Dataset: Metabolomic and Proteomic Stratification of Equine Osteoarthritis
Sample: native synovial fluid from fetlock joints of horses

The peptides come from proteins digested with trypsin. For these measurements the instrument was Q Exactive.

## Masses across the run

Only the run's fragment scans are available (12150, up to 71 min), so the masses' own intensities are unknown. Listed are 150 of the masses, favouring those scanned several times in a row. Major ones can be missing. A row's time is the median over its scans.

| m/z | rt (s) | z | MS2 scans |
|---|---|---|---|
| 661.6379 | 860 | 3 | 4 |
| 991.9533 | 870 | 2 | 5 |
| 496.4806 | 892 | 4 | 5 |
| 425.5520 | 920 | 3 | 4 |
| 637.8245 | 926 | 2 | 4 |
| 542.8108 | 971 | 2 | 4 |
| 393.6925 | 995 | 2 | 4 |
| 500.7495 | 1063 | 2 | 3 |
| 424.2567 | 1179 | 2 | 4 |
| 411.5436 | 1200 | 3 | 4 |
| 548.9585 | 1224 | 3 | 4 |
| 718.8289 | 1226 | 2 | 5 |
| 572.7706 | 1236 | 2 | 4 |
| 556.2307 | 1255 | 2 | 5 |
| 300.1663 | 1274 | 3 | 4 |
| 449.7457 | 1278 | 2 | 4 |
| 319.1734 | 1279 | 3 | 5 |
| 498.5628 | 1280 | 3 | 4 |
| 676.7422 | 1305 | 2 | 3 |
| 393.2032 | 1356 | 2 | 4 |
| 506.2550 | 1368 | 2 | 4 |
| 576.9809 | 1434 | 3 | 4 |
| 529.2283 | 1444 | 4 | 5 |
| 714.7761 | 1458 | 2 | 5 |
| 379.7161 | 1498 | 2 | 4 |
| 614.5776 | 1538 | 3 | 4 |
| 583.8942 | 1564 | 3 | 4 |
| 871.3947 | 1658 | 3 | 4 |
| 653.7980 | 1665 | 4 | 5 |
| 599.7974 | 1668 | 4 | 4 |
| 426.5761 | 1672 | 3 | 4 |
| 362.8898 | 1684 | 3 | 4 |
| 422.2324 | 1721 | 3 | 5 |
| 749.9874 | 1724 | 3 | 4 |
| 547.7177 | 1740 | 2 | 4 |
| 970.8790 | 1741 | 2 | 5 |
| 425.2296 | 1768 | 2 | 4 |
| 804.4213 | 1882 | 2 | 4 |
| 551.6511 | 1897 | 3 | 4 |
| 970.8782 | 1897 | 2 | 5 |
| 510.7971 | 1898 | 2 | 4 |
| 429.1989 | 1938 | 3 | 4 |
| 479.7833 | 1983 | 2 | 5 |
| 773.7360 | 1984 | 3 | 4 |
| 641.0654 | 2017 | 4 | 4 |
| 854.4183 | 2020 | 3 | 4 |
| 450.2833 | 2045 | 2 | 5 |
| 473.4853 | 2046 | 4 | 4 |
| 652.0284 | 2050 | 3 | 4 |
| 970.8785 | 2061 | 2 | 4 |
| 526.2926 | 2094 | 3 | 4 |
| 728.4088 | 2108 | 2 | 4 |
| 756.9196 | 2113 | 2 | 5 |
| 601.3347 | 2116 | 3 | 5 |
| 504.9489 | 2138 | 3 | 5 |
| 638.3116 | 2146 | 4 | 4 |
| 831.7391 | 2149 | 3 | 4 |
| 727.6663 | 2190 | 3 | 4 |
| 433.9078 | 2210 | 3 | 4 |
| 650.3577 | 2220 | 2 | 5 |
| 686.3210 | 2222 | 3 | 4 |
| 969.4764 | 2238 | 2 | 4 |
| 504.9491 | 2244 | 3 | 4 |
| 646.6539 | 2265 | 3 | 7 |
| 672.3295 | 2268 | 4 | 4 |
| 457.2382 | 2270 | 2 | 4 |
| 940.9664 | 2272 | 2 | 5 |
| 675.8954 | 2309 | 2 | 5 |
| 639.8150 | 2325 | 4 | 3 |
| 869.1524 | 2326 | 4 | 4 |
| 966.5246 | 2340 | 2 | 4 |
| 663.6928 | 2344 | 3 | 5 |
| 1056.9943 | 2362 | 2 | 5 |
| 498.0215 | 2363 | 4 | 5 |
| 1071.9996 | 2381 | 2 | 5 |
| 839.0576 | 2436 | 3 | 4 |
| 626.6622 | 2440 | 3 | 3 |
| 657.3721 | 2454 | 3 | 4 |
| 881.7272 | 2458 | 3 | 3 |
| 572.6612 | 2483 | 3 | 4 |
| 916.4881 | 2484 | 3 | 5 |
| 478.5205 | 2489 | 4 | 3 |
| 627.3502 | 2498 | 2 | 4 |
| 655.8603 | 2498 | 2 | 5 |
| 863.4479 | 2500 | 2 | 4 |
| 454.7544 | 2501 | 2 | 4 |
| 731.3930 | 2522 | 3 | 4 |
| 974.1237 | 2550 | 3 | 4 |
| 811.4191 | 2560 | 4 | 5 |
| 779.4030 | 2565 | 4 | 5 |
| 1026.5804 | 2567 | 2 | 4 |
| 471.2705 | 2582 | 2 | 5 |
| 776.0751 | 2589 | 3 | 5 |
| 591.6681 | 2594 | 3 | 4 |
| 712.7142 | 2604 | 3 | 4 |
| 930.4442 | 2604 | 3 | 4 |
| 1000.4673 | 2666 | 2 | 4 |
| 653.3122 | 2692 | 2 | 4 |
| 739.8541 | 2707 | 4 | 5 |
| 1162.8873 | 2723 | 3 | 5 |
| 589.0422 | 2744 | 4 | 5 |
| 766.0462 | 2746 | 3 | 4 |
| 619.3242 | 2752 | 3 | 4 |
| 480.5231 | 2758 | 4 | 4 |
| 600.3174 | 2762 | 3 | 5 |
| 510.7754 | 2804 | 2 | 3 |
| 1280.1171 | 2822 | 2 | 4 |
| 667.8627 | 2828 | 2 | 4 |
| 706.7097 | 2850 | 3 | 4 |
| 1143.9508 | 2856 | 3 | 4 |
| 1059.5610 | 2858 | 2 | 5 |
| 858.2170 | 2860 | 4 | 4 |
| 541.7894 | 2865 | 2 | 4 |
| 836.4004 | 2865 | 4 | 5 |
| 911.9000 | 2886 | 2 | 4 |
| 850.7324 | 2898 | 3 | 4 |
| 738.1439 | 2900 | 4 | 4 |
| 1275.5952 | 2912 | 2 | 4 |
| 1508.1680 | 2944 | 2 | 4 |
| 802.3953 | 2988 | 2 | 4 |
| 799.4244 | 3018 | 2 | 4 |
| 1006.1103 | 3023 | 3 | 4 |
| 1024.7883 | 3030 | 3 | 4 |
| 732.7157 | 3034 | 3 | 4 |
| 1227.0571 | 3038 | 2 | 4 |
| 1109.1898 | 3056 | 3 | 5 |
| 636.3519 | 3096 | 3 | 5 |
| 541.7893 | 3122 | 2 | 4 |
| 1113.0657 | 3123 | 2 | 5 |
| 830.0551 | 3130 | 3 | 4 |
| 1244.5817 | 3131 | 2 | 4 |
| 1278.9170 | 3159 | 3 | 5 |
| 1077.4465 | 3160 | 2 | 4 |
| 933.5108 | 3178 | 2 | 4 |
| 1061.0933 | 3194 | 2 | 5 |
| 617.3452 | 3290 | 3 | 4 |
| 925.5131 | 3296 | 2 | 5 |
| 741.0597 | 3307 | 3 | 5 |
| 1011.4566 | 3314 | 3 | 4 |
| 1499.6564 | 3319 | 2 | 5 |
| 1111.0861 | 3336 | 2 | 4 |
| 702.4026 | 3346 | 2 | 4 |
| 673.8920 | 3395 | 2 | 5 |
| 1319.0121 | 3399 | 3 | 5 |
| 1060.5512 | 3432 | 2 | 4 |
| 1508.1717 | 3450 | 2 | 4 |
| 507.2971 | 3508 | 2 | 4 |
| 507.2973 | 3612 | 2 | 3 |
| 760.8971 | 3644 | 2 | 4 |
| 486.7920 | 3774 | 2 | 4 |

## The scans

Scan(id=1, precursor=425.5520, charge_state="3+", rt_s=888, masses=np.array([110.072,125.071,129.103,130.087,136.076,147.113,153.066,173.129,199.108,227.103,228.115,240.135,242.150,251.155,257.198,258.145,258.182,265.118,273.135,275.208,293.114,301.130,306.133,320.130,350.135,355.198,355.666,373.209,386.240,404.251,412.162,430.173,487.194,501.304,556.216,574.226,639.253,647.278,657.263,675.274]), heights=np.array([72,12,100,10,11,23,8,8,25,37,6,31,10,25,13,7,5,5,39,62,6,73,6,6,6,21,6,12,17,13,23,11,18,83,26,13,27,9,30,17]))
What each peak is: [(147.113, "y1"), (275.208, "y2"), (404.251, "y3"), (501.304, "y4"), (251.155, "y4(2+)"), (301.130, "b2"), (430.173, "b3"), (487.194, "b4"), (574.226, "b5"), (675.274, "b6"), (129.103, "y1-H2O"), (130.087, "y1-NH3"), (257.198, "y2-H2O"), (258.182, "y2-NH3"), (386.240, "y3-H2O"), (242.150, "y4-H2O(2+)"), (412.162, "b3-H2O"), (556.216, "b5-H2O"), (657.263, "b6-H2O"), (273.135, "a2"), (647.278, "a6"), (199.108, "int(PE-CO)"), (227.103, "int(PE)"), (240.135, "int(EK-H2O)"), (258.145, "int(EK)"), (265.118, "int(YE-CO)"), (293.114, "int(YE)"), (350.135, "int(YEG)"), (355.198, "int(PEK)"), (110.072, "Imm-H"), (136.076, "Imm-Y")]
Rank 1: HYEGSTVPEKK, secure

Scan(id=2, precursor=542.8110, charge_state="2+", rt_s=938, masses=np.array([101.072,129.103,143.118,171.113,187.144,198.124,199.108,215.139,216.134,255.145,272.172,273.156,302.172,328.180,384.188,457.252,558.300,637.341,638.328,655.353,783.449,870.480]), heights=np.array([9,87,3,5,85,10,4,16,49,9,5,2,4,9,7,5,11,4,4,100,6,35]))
What each peak is: [(272.172, "y2"), (457.252, "y4"), (558.300, "y5"), (655.353, "y6"), (328.180, "y6(2+)"), (783.449, "y7"), (870.480, "y8"), (215.139, "b2"), (302.172, "b3"), (255.145, "y2-NH3"), (637.341, "y6-H2O"), (638.328, "y6-NH3"), (187.144, "a2"), (171.113, "int(PT-CO)"), (198.124, "int(SK-H2O)"), (199.108, "int(PT)"), (216.134, "int(SK)"), (384.188, "int(PTGQ)"), (101.072, "Imm-Q")]
Rank 1: TISKPTGQPR, secure

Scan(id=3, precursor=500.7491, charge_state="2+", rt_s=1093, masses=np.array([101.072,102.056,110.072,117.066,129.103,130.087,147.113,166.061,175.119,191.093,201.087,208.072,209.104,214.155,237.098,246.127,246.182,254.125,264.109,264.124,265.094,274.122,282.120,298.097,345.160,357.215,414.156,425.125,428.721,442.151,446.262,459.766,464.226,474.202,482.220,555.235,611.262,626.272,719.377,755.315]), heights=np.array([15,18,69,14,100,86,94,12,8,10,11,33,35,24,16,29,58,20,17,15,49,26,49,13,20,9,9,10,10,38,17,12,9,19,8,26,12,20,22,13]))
What each peak is: [(147.113, "y1"), (246.182, "y2"), (446.262, "y4"), (719.377, "y6"), (428.721, "y7(2+)"), (282.120, "b2"), (442.151, "b3"), (555.235, "b4"), (626.272, "b5"), (755.315, "b6"), (129.103, "y1-H2O"), (130.087, "y1-NH3"), (357.215, "y3-H2O"), (264.109, "b2-H2O"), (117.066, "a1"), (254.125, "a2"), (414.156, "a3"), (201.087, "int(AE)"), (246.127, "int(C(+57.02)I-CO)"), (274.122, "int(C(+57.02)I)"), (298.097, "int(HC(+57.02))"), (345.160, "int(C(+57.02)IA)"), (474.202, "int(C(+57.02)IAE)"), (482.220, "int(HC(+57.02)IA)"), (102.056, "Imm-E"), (110.072, "Imm-H")]
Rank 1: (+57.02)-SHC(+57.02)IAEVK, probable

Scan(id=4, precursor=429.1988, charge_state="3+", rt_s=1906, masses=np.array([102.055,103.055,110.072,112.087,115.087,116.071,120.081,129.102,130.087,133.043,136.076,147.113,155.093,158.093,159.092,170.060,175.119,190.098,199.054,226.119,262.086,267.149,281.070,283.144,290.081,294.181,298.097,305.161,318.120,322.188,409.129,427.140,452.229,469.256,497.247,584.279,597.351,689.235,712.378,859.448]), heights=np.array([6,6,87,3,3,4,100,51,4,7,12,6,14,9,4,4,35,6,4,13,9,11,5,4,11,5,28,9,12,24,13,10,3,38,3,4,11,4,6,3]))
What each peak is: [(175.119, "y1"), (322.188, "y2"), (469.256, "y3"), (597.351, "y4"), (712.378, "y5"), (859.448, "y6"), (298.097, "b2"), (427.140, "b3"), (689.235, "b5"), (158.093, "y1-NH3"), (305.161, "y2-NH3"), (452.229, "y3-NH3"), (409.129, "b3-H2O"), (262.086, "int(C(+57.02)E-CO)"), (290.081, "int(C(+57.02)E)"), (102.055, "Imm-E"), (110.072, "Imm-H"), (112.087, "Imm-R-NH3"), (120.081, "Imm-F"), (133.043, "Imm-C(cam)")]
Rank 1: HC(+57.02)EFDKFFR, secure

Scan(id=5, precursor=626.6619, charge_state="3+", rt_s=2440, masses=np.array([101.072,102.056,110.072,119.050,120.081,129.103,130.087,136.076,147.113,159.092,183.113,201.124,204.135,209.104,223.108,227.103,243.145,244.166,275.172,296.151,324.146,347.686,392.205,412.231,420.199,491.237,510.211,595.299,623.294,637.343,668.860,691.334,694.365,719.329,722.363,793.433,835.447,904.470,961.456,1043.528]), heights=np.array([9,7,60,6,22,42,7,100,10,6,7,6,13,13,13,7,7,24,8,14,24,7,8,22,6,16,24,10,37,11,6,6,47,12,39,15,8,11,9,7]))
What each peak is: [(147.113, "y1"), (204.135, "y2"), (275.172, "y3"), (412.231, "y4"), (637.343, "y6"), (694.365, "y7"), (347.686, "y7(2+)"), (793.433, "y8"), (1043.528, "y10"), (324.146, "b2"), (510.211, "b4"), (623.294, "b5"), (722.363, "b6"), (835.447, "b7"), (129.103, "y1-H2O"), (130.087, "y1-NH3"), (904.470, "b8-H2O"), (296.151, "a2"), (595.299, "a5"), (183.113, "int(LS-H2O)"), (201.124, "int(LS)"), (209.104, "int(HA)"), (420.199, "int(GPQH)"), (491.237, "int(PQHAG)"), (101.072, "Imm-Q"), (110.072, "Imm-H"), (136.076, "Imm-Y"), (159.092, "Imm-W")]
Rank 1: HWADLVLSYVGPQHAGK, secure

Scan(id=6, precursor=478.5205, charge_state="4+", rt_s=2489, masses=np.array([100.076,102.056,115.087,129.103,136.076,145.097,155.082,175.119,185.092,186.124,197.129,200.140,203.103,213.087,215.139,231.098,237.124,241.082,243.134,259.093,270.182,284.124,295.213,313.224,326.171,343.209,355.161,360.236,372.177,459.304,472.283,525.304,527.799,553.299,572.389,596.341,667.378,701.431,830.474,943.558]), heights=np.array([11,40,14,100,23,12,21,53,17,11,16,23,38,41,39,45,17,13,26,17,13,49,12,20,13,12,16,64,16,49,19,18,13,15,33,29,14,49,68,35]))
What each peak is: [(175.119, "y1"), (360.236, "y3"), (459.304, "y4"), (572.389, "y5"), (701.431, "y6"), (830.474, "y7"), (943.558, "y8"), (472.283, "y8(2+)"), (200.140, "b2"), (313.224, "b3"), (525.304, "b5"), (596.341, "b6"), (667.378, "b7"), (343.209, "y3-NH3"), (527.799, "y9-H2O(2+)"), (295.213, "b3-H2O"), (197.129, "b4-NH3(2+)"), (185.092, "int(PD-CO)"), (186.124, "int(GK)"), (203.103, "int(TE-CO)"), (213.087, "int(PD)"), (215.139, "int(EL-CO)"), (231.098, "int(TE)"), (241.082, "int(EE-H2O)"), (243.134, "int(EL)"), (259.093, "int(EE)"), (270.182, "int(LVG)"), (284.124, "int(PDA)"), (326.171, "int(LPD)"), (355.161, "int(PDAA)"), (372.177, "int(ELE)"), (102.056, "Imm-E")]
Rank 1: AKLPDAAATELEELVGKR, secure

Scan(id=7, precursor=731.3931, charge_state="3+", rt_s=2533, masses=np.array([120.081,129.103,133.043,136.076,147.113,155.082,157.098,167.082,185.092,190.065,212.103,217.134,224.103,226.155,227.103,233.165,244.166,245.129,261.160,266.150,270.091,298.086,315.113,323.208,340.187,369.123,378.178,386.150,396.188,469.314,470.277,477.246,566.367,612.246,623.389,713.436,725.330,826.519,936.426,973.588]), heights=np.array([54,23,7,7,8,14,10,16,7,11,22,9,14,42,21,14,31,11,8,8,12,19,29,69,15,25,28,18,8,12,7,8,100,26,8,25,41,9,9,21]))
What each peak is: [(147.113, "y1"), (244.166, "y2"), (469.314, "y4"), (566.367, "y5"), (713.436, "y6"), (826.519, "y7"), (973.588, "y8"), (315.113, "b2"), (386.150, "b3"), (612.246, "b5"), (725.330, "b6"), (936.426, "b9"), (129.103, "y1-H2O"), (226.155, "y2-H2O"), (190.065, "a1"), (155.082, "int(PG)"), (157.098, "int(PS-CO)"), (167.082, "int(PS-H2O)"), (185.092, "int(PS)"), (212.103, "int(PGG)"), (217.134, "int(FP-CO)"), (227.103, "int(PE)"), (233.165, "int(FI-CO)"), (245.129, "int(FP)"), (261.160, "int(FI)"), (266.150, "int(PAP)"), (323.208, "int(PPK)"), (340.187, "int(PEL)"), (396.188, "int(PGGPS)"), (470.277, "int(FPPK)"), (120.081, "Imm-F"), (133.043, "Imm-C(cam)")]
Rank 1: (+57.02)-C(+57.02)PAPELPGGPSVFIFPPKPK, favoured

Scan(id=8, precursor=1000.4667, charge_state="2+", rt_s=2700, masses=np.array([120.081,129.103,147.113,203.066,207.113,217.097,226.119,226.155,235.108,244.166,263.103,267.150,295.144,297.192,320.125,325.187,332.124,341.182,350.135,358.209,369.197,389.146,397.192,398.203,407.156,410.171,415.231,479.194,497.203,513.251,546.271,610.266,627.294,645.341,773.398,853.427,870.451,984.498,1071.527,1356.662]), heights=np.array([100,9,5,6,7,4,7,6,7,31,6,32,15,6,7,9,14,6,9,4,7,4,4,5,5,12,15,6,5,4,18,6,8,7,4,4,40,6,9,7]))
What each peak is: [(147.113, "y1"), (244.166, "y2"), (358.209, "y3"), (415.231, "y4"), (546.271, "y5"), (645.341, "y6"), (773.398, "y8"), (870.451, "y9"), (984.498, "y10"), (1071.527, "y11"), (1356.662, "y14"), (295.144, "b2"), (410.171, "b3"), (497.203, "b4"), (129.103, "y1-H2O"), (226.155, "y2-H2O"), (341.182, "y3-NH3"), (398.203, "y4-NH3"), (853.427, "y9-NH3"), (479.194, "b4-H2O"), (267.150, "a2"), (203.066, "int(DS)"), (207.113, "int(SF-CO)"), (217.097, "int(SF-H2O)"), (226.119, "int(PGA)"), (235.108, "int(SF)"), (263.103, "int(FD)"), (320.125, "int(FGD)"), (325.187, "int(PGAV)"), (332.124, "int(FDS-H2O)"), (350.135, "int(FDS)"), (407.156, "int(DSFG)"), (513.251, "int(PGAVMG)"), (120.081, "Imm-F")]
Rank 1: FFDSFGDLSNPGAVMGNPK, secure

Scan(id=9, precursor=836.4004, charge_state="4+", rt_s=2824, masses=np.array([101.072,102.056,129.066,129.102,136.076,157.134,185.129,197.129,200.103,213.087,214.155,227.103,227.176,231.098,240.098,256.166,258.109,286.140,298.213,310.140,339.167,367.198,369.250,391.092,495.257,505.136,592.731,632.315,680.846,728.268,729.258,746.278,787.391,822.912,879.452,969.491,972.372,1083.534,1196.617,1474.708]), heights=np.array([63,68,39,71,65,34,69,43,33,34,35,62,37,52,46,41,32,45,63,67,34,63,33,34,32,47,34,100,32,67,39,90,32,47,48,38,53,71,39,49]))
What each peak is: [(367.198, "y3"), (495.257, "y4"), (632.315, "y5"), (969.491, "y8"), (1083.534, "y9"), (1196.617, "y10"), (1474.708, "y12"), (787.391, "y13(2+)"), (822.912, "y14(2+)"), (879.452, "y15(2+)"), (746.278, "b6"), (972.372, "b8"), (129.102, "y1-H2O"), (339.167, "b3-NH3"), (728.268, "b6-H2O"), (729.258, "b6-NH3"), (101.072, "a1"), (214.155, "a2"), (157.134, "int(AL-CO)"), (185.129, "int(AL)"), (200.103, "int(QA)"), (213.087, "int(DP)"), (227.103, "int(PE)"), (227.176, "int(LL)"), (231.098, "int(ET)"), (240.098, "int(EQ-H2O)"), (256.166, "int(AAL)"), (258.109, "int(EQ)"), (286.140, "int(AVD)"), (298.213, "int(ALL)"), (369.250, "int(AALL)"), (391.092, "int(C(+57.02)DD)"), (505.136, "int(NC(+57.02)DD)"), (102.056, "Imm-E"), (136.076, "Imm-Y")]
Rank 1: QLNC(+57.02)DDPETEQAALLAVDYINSHIHQGYK, probable

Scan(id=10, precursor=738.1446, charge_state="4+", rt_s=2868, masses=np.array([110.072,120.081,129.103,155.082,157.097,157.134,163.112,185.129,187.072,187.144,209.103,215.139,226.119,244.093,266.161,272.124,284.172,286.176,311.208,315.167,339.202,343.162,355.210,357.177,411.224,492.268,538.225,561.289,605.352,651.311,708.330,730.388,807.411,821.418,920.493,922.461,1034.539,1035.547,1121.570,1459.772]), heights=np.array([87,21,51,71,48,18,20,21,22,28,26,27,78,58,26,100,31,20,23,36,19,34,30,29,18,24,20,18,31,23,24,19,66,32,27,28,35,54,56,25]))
What each peak is: [(284.172, "y2"), (355.210, "y3"), (492.268, "y4"), (605.352, "y5"), (807.411, "y7"), (920.493, "y8"), (1034.539, "y9"), (1121.570, "y10"), (561.289, "y10(2+)"), (1459.772, "y14"), (730.388, "y14(2+)"), (157.097, "b2"), (272.124, "b3"), (343.162, "b4"), (266.161, "y2-H2O"), (129.103, "a2"), (315.167, "a4"), (155.082, "int(PG)"), (157.134, "int(AL-CO)"), (185.129, "int(AL)"), (187.072, "int(DA)"), (187.144, "int(LT-CO)"), (209.103, "int(HA)"), (215.139, "int(LT)"), (226.119, "int(PGA)"), (244.093, "int(GDA)"), (286.176, "int(ALT)"), (339.202, "int(LPGA)"), (357.177, "int(GDAL)"), (110.072, "Imm-H")]
Rank 1: VGDALTLAVGHLDDLPGALSNLSDLHAHK, probable

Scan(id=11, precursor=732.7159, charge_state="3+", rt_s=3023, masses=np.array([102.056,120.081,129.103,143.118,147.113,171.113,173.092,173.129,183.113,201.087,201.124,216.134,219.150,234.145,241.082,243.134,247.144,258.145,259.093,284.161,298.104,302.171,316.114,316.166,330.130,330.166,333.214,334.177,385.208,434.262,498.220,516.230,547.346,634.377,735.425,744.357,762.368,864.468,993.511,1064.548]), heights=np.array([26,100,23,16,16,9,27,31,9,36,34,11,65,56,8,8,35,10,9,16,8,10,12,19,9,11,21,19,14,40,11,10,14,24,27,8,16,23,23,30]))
What each peak is: [(147.113, "y1"), (234.145, "y2"), (333.214, "y3"), (434.262, "y4"), (547.346, "y5"), (634.377, "y6"), (735.425, "y7"), (864.468, "y8"), (993.511, "y9"), (1064.548, "y10"), (247.144, "b2"), (334.177, "b3"), (762.368, "b7"), (129.103, "y1-H2O"), (216.134, "y2-H2O"), (316.166, "b3-H2O"), (744.357, "b7-H2O"), (219.150, "a2"), (143.118, "int(GI-CO)"), (171.113, "int(GI)"), (173.092, "int(EA-CO)"), (173.129, "int(SL-CO)"), (183.113, "int(SL-H2O)"), (201.087, "int(EA)"), (201.124, "int(SL)"), (241.082, "int(EE-H2O)"), (243.134, "int(LE)"), (258.145, "int(LSG)"), (259.093, "int(EE)"), (284.161, "int(TSL-H2O)"), (298.104, "int(EAD-H2O)"), (302.171, "int(TSL)"), (316.114, "int(EAD)"), (330.130, "int(AEE)"), (330.166, "int(SLE)"), (102.056, "Imm-E"), (120.081, "Imm-F")]
Rank 1: VFSLEADLSGIAEETSLTVSK, secure

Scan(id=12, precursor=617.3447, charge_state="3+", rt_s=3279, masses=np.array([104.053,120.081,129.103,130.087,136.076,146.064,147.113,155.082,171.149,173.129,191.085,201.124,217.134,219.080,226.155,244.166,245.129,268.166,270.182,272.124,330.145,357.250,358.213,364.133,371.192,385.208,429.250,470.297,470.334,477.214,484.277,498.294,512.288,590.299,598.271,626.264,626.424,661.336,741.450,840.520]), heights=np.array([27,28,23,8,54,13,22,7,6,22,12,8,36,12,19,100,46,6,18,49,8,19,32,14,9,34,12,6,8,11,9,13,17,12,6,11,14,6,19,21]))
What each peak is: [(147.113, "y1"), (244.166, "y2"), (357.250, "y3"), (470.334, "y4"), (626.424, "y6"), (741.450, "y7"), (840.520, "y8"), (470.297, "y9(2+)"), (219.080, "b2"), (626.264, "b5"), (129.103, "y1-H2O"), (130.087, "y1-NH3"), (226.155, "y2-H2O"), (364.133, "b3-H2O"), (191.085, "a2"), (598.271, "a5"), (173.129, "int(TV-CO)"), (201.124, "int(TV)"), (217.134, "int(PF-CO)"), (245.129, "int(PF)"), (270.182, "int(GVL)"), (272.124, "int(VDG)"), (358.213, "int(PFL)"), (371.192, "int(VVDG)"), (385.208, "int(DGVL)"), (429.250, "int(PFLA)"), (104.053, "Imm-M"), (120.081, "Imm-F"), (136.076, "Imm-Y")]
Rank 1: MSYPFLATVVDGVLLPK, secure

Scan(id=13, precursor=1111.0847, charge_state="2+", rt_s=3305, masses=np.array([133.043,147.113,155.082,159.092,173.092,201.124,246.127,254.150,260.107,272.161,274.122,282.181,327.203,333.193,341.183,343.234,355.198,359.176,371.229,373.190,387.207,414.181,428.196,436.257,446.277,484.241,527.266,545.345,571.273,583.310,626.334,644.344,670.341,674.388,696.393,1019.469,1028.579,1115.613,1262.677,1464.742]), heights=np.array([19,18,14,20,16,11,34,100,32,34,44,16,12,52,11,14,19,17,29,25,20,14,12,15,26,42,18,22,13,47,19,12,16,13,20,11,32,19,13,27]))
What each peak is: [(147.113, "y1"), (333.193, "y2"), (446.277, "y3"), (545.345, "y4"), (674.388, "y5"), (1028.579, "y9"), (1115.613, "y10"), (1262.677, "y11"), (1464.742, "y13"), (173.092, "b2"), (272.161, "b3"), (371.229, "b4"), (644.344, "b6"), (155.082, "b2-H2O"), (254.150, "b3-H2O"), (626.334, "b6-H2O"), (343.234, "a4"), (201.124, "int(TV)"), (246.127, "int(C(+57.02)L-CO)"), (260.107, "int(VC(+57.02))"), (274.122, "int(C(+57.02)L)"), (355.198, "int(PSGL)"), (359.176, "int(VVC(+57.02))"), (373.190, "int(VC(+57.02)L)"), (387.207, "int(C(+57.02)LI)"), (484.241, "int(PSGLE)"), (583.310, "int(PSGLEV)"), (133.043, "Imm-C(cam)"), (159.092, "Imm-W")]
Rank 1: ATVVC(+57.02)LISDFSPSGLEVIWK, secure

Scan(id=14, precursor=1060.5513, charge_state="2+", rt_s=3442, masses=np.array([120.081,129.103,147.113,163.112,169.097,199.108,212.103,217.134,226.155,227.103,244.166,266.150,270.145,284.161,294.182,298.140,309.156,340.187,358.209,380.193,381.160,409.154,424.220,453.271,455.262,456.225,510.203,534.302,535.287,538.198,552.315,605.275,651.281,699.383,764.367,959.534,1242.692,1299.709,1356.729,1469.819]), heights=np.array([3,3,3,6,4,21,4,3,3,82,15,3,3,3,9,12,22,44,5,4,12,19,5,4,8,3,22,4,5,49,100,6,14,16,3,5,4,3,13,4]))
What each peak is: [(147.113, "y1"), (244.166, "y2"), (358.209, "y3"), (455.262, "y4"), (552.315, "y5"), (699.383, "y6"), (959.534, "y8"), (1242.692, "y11"), (1299.709, "y12"), (1356.729, "y13"), (1469.819, "y14"), (409.154, "b4"), (538.198, "b5"), (651.281, "b6"), (764.367, "b7"), (129.103, "y1-H2O"), (226.155, "y2-H2O"), (535.287, "y5-NH3"), (381.160, "a4"), (510.203, "a5"), (169.097, "int(PA)"), (199.108, "int(PE-CO)"), (212.103, "int(PN)"), (227.103, "int(PE)"), (266.150, "int(PAP)"), (284.161, "int(PSV)"), (298.140, "int(APE)"), (309.156, "int(PPN)"), (340.187, "int(PEL)"), (453.271, "int(PELL)"), (456.225, "int(FPPN)"), (120.081, "Imm-F")]
Rank 1: C(+39.99)PAPELLGGPSVFIFPPNPK, favoured

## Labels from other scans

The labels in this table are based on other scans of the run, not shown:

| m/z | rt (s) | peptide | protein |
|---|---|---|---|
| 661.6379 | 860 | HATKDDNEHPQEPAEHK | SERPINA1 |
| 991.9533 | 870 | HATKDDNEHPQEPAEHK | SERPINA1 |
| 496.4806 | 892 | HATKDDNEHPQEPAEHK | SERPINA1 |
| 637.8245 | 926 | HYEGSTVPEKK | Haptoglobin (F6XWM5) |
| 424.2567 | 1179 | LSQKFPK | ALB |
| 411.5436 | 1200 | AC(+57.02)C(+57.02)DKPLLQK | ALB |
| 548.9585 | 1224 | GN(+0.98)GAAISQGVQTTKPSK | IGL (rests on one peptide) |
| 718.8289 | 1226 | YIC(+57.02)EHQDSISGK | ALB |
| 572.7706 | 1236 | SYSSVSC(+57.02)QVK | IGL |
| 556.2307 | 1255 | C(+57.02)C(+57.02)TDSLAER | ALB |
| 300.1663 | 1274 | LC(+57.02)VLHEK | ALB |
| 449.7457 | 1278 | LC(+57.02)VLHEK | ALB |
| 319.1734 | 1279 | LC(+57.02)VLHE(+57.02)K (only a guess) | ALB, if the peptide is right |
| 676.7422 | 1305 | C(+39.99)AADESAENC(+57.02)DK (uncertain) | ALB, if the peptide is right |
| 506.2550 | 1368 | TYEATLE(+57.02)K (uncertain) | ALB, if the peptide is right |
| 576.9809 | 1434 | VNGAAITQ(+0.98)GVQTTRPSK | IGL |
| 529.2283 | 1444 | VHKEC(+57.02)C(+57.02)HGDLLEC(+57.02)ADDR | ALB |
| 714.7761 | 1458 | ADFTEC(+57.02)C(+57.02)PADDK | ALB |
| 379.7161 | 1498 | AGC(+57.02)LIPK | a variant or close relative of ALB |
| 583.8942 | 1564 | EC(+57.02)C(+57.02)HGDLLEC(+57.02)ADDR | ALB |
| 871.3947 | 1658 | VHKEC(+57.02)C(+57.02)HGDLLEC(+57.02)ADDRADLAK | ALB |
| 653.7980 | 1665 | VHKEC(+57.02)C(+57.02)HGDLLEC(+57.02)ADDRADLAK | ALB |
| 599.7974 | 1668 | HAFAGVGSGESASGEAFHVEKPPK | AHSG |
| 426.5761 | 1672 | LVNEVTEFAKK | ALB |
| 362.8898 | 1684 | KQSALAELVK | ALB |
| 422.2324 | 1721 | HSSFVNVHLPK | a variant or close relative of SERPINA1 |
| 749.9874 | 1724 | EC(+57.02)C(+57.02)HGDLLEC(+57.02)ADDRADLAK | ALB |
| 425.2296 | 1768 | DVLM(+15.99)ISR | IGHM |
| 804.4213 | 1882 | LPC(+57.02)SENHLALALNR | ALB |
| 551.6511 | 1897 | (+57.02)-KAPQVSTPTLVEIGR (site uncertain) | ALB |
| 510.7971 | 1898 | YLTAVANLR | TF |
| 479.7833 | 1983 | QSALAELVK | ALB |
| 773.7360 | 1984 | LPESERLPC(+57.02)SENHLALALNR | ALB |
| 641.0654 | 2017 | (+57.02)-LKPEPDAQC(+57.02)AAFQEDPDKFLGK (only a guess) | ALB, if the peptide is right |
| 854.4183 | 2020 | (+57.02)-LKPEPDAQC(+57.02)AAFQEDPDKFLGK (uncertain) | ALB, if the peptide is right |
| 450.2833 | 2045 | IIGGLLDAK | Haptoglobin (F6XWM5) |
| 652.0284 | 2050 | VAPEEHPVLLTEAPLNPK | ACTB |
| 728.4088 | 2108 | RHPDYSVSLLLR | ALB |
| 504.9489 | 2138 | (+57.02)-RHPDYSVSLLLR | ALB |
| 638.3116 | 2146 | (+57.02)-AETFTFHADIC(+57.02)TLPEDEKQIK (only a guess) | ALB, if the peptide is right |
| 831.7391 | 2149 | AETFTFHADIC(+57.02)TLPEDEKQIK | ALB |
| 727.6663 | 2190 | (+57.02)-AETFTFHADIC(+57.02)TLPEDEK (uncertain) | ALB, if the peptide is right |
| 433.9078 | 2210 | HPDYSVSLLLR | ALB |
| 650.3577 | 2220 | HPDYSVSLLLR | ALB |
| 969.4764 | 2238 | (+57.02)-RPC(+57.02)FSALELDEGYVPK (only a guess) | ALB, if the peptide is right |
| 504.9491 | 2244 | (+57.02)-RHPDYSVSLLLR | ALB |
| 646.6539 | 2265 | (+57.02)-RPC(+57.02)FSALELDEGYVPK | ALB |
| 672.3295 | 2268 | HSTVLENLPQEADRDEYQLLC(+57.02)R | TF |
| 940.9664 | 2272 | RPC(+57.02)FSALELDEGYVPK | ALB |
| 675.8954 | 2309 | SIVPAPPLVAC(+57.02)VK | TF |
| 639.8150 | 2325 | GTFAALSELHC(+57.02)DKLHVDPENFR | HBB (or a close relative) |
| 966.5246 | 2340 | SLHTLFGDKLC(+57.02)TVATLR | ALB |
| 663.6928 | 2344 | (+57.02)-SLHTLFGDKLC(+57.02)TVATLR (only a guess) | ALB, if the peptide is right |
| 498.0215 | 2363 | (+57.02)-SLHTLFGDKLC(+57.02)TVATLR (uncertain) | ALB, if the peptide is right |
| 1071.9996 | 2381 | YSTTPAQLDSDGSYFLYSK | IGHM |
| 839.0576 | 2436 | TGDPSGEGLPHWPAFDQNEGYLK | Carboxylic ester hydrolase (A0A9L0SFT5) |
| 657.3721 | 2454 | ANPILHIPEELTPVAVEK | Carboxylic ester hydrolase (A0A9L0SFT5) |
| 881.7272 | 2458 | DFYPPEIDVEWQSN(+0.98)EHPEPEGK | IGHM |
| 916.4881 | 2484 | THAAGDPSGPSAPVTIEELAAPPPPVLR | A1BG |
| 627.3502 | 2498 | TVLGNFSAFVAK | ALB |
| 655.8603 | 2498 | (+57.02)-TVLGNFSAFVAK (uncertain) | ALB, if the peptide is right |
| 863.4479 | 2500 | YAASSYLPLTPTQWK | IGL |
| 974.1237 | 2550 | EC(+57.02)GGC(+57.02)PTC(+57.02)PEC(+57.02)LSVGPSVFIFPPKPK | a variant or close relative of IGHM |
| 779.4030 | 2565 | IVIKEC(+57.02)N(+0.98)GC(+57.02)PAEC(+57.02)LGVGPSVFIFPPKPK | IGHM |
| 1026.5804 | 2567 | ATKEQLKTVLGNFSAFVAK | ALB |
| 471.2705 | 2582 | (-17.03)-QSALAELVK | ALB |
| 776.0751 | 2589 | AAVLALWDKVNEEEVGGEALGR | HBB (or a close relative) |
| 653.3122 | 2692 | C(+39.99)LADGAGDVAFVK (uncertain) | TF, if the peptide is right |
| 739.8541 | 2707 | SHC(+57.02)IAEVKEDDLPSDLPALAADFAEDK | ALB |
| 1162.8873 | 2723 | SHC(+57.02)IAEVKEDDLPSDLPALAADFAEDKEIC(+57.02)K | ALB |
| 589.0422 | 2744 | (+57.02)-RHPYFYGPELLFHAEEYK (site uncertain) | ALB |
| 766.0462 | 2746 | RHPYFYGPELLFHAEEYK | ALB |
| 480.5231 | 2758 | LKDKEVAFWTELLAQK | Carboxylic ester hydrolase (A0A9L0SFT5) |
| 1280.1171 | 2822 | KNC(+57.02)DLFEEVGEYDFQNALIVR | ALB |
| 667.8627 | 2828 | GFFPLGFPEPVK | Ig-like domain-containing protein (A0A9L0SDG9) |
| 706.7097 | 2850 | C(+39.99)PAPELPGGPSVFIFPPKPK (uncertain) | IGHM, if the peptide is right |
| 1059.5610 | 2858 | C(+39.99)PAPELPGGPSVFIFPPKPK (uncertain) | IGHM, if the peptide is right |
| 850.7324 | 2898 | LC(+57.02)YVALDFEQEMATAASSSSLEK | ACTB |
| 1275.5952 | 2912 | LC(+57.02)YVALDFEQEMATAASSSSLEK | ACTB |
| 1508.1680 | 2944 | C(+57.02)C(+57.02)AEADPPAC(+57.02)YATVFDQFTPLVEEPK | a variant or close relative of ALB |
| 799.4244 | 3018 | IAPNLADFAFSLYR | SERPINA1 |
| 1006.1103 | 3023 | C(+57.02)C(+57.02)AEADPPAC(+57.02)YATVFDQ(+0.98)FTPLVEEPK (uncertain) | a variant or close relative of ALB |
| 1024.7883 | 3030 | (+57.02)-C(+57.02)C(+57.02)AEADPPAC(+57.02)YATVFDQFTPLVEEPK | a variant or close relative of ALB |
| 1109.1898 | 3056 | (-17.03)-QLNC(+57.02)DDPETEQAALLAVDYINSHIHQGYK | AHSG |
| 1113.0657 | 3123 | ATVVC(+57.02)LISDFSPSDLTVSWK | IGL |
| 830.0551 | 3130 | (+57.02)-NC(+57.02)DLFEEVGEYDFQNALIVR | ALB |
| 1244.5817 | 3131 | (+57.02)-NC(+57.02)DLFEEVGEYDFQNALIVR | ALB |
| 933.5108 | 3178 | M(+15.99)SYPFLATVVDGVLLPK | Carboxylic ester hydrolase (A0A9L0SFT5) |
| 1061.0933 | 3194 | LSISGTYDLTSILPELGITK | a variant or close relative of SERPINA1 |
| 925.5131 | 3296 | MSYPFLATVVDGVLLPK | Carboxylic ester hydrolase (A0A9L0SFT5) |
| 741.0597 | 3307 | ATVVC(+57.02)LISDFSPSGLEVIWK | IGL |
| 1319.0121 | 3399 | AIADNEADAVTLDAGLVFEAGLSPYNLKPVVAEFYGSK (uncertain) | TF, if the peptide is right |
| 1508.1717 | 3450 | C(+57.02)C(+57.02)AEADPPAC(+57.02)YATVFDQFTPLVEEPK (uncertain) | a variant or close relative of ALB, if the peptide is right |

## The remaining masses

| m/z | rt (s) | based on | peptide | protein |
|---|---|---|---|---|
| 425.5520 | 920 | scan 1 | HYEGSTVPEKK | Haptoglobin (F6XWM5) |
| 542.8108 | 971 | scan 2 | TISKPTGQPR | IGHM |
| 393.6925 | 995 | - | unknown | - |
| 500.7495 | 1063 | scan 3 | (+57.02)-SHC(+57.02)IAEVK | ALB |
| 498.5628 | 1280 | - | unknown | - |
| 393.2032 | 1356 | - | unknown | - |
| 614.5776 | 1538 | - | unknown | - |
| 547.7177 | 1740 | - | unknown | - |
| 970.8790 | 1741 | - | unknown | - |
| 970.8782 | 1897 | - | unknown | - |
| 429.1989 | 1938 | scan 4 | HC(+57.02)EFDKFFR | TF |
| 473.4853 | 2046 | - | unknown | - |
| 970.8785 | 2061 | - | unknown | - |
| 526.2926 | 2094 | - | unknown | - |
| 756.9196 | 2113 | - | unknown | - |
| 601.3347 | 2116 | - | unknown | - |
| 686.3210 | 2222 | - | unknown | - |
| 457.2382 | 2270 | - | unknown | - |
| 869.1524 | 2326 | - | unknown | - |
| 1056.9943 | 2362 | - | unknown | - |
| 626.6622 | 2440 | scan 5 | HWADLVLSYVGPQHAGK | A1BG |
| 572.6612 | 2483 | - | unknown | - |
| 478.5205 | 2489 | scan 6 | AKLPDAAATELEELVGKR | Vitamin D-binding protein (F6T0P6) |
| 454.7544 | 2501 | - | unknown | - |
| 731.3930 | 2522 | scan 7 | (+57.02)-C(+57.02)PAPELPGGPSVFIFPPKPK (uncertain) | IGHM, if the peptide is right |
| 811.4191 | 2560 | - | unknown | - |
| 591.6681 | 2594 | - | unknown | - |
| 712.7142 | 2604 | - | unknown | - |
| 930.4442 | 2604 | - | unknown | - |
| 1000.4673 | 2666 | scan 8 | FFDSFGDLSNPGAVMGNPK | HBB (or a close relative) |
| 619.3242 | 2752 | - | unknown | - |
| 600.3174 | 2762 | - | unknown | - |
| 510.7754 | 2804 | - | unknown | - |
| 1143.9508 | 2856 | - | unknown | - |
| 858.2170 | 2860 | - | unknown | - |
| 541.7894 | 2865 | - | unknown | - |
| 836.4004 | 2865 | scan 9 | QLNC(+57.02)DDPETEQAALLAVDYINSHIHQGYK | AHSG |
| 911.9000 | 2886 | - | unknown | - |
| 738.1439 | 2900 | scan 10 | VGDALTLAVGHLDDLPGALSNLSDLHAHK | HBA (or a close relative) |
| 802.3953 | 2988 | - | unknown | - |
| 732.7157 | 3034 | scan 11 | VFSLEADLSGIAEETSLTVSK | SERPINA1 |
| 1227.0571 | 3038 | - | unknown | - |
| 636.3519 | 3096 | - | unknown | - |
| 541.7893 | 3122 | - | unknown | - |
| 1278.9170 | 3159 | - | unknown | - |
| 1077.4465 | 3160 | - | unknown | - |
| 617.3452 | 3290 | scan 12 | MSYPFLATVVDGVLLPK | Carboxylic ester hydrolase (A0A9L0SFT5) |
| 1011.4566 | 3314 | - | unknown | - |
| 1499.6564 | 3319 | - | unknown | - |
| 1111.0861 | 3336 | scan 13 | ATVVC(+57.02)LISDFSPSGLEVIWK | IGL |
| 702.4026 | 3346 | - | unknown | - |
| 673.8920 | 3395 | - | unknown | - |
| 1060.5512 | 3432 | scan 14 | C(+39.99)PAPELLGGPSVFIFPPNPK (uncertain) | IGHM, if the peptide is right |
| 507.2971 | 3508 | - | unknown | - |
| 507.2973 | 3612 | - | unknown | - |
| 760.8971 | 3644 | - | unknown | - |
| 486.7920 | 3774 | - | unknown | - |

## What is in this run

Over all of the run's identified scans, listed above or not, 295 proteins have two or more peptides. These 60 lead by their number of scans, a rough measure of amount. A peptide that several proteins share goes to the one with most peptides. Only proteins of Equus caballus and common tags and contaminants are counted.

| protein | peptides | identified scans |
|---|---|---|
| Albumin (ALB, P35747) | 160 | 2182 |
| Serotransferrin (TF, P27425) | 74 | 226 |
| Complement C3 (C3, A0A9L0RG95) | 89 | 120 |
| Immunoglobulin heavy constant mu (IGHM, A0A5F5PLA4) | 29 | 111 |
| Immunoglobulin heavy constant mu (IGHM, H9GZQ9) | 31 | 107 |
| Serpin family A member 1 (SERPINA1, F7CYP1) | 32 | 106 |
| Alpha-2-macroglobulin (A2M, F6RI47) | 59 | 96 |
| Alpha-1-B glycoprotein (A1BG, F6VJR6) | 27 | 94 |
| Carboxylic ester hydrolase (LOC100050685, A0A9L0SFT5) | 36 | 91 |
| Haptoglobin (LOC100067869, F6XWM5) | 27 | 87 |
| Immmunoglobulin lambda light chain variable region (IGL, A0A0A1E406) | 33 | 82 |
| Actin, cytoplasmic 1 (ACTB, P60708) | 30 | 74 |
| Alpha-2-HS-glycoprotein (AHSG, A0A5F5Q0V8) | 13 | 73 |
| Gelsolin (GSN, Q28372) | 35 | 67 |
| Fibrinogen gamma chain (FGG, F6W2Y1) | 27 | 66 |
| Immunoglobulin heavy constant mu (IGHM, A0A3Q2I9S7) | 18 | 60 |
| C4a anaphylatoxin (LOC100059239, A0A9L0R7H5) | 49 | 58 |
| Hemoglobin subunit beta (HBB, P02062) | 13 | 54 |
| Thrombospondin-4 (THBS4, F7E0P3) | 33 | 52 |
| Antithrombin-III (SERPINC1, A0A9L0S3J2) | 27 | 49 |
| Fibrinogen beta chain (FGB, F6PH38) | 25 | 47 |
| Fibrinogen alpha chain (FGA, A0A3Q2HTG2) | 29 | 46 |
| Vimentin (VIM, F7B5C4) | 32 | 44 |
| Vitamin D-binding protein (GC, F6T0P6) | 25 | 43 |
| Clusterin (CLU, Q29482) | 20 | 43 |
| Keratin, type II cytoskeletal 1 (KRT1, P04264, Homo sapiens), a common contaminant | 31 | 41 |
| Ceruloplasmin (CP, F6PQ46) | 30 | 41 |
| Decorin (DCN, O46542) | 18 | 39 |
| Fibronectin (FN1, Q28377) | 33 | 38 |
| Complement factor B (CFB, A0A3Q2IDD2) | 28 | 38 |
| Cartilage oligomeric matrix protein (COMP, F6U3D3) | 24 | 38 |
| Filamin A (FLNA, F7BH02) | 33 | 37 |
| Hemoglobin subunit alpha (HBA, P01958) | 9 | 37 |
| Plasminogen (PLG, A0A9L0SQ87) | 30 | 35 |
| Aggrecan core protein (ACAN, F7C3C6) | 28 | 34 |
| Hemopexin (HPX, F6X1I8) | 19 | 33 |
| phosphopyruvate hydratase (ENO1, A0A3Q2IEM4) | 23 | 32 |
| Moesin (MSN, A0A3Q2HM18) | 24 | 31 |
| Apolipoprotein A-I (APOA1, A0A9L0RR06) | 21 | 31 |
| Immmunoglobulin lambda light chain variable region (IGL, A0A0A1E6F3) | 6 | 31 |
| Complement factor H (CFH, F7E3H8) | 23 | 27 |
| Keratin, type I cytoskeletal 9 (KRT9, P35527, Homo sapiens), a common contaminant | 21 | 27 |
| Pyruvate kinase (PKM, A0A3Q2I196) | 21 | 26 |
| Adenylyl cyclase-associated protein (A0A9L0R5P4) | 18 | 25 |
| Histidine-rich glycoprotein (hrg, A0A915VF08) | 17 | 25 |
| Purine nucleoside phosphorylase (LOC100072592, F7AZD1) | 15 | 25 |
| Fetuin B (FETUB, F6RRV1) | 15 | 24 |
| SMB domain-containing protein (F6VTD3) | 16 | 23 |
| Ig mu chain C region (IGHM, A0A3Q2H908) | 15 | 23 |
| Beta-2-glycoprotein 1 (APOH, F6Z041) | 15 | 23 |
| Lymphocyte cytosolic protein 1 (LCP1, A0A5F5Q0H5) | 18 | 22 |
| Prothrombin (F2, F7BFJ1) | 17 | 22 |
| Aldo-keto reductase family 1 member A1 (AKR1A1, K9K2L1) | 18 | 21 |
| Angiotensinogen (AGT, F6W4R2) | 15 | 21 |
| Immmunoglobulin lambda light chain variable region (IGL, A0A0A1E487) | 5 | 21 |
| AHNAK nucleoprotein (AHNAK, A0A3Q2HJF2) | 19 | 20 |
| Talin 1 (TLN1, A0A9L0T6A2) | 18 | 20 |
| Afamin (AFM, F7B3I5) | 18 | 20 |
| Thiol proteinase inhibitor (KNG1, F7C0D9) | 16 | 20 |
| Guanine deaminase (GDA, A0A9L0RZV4) | 17 | 18 |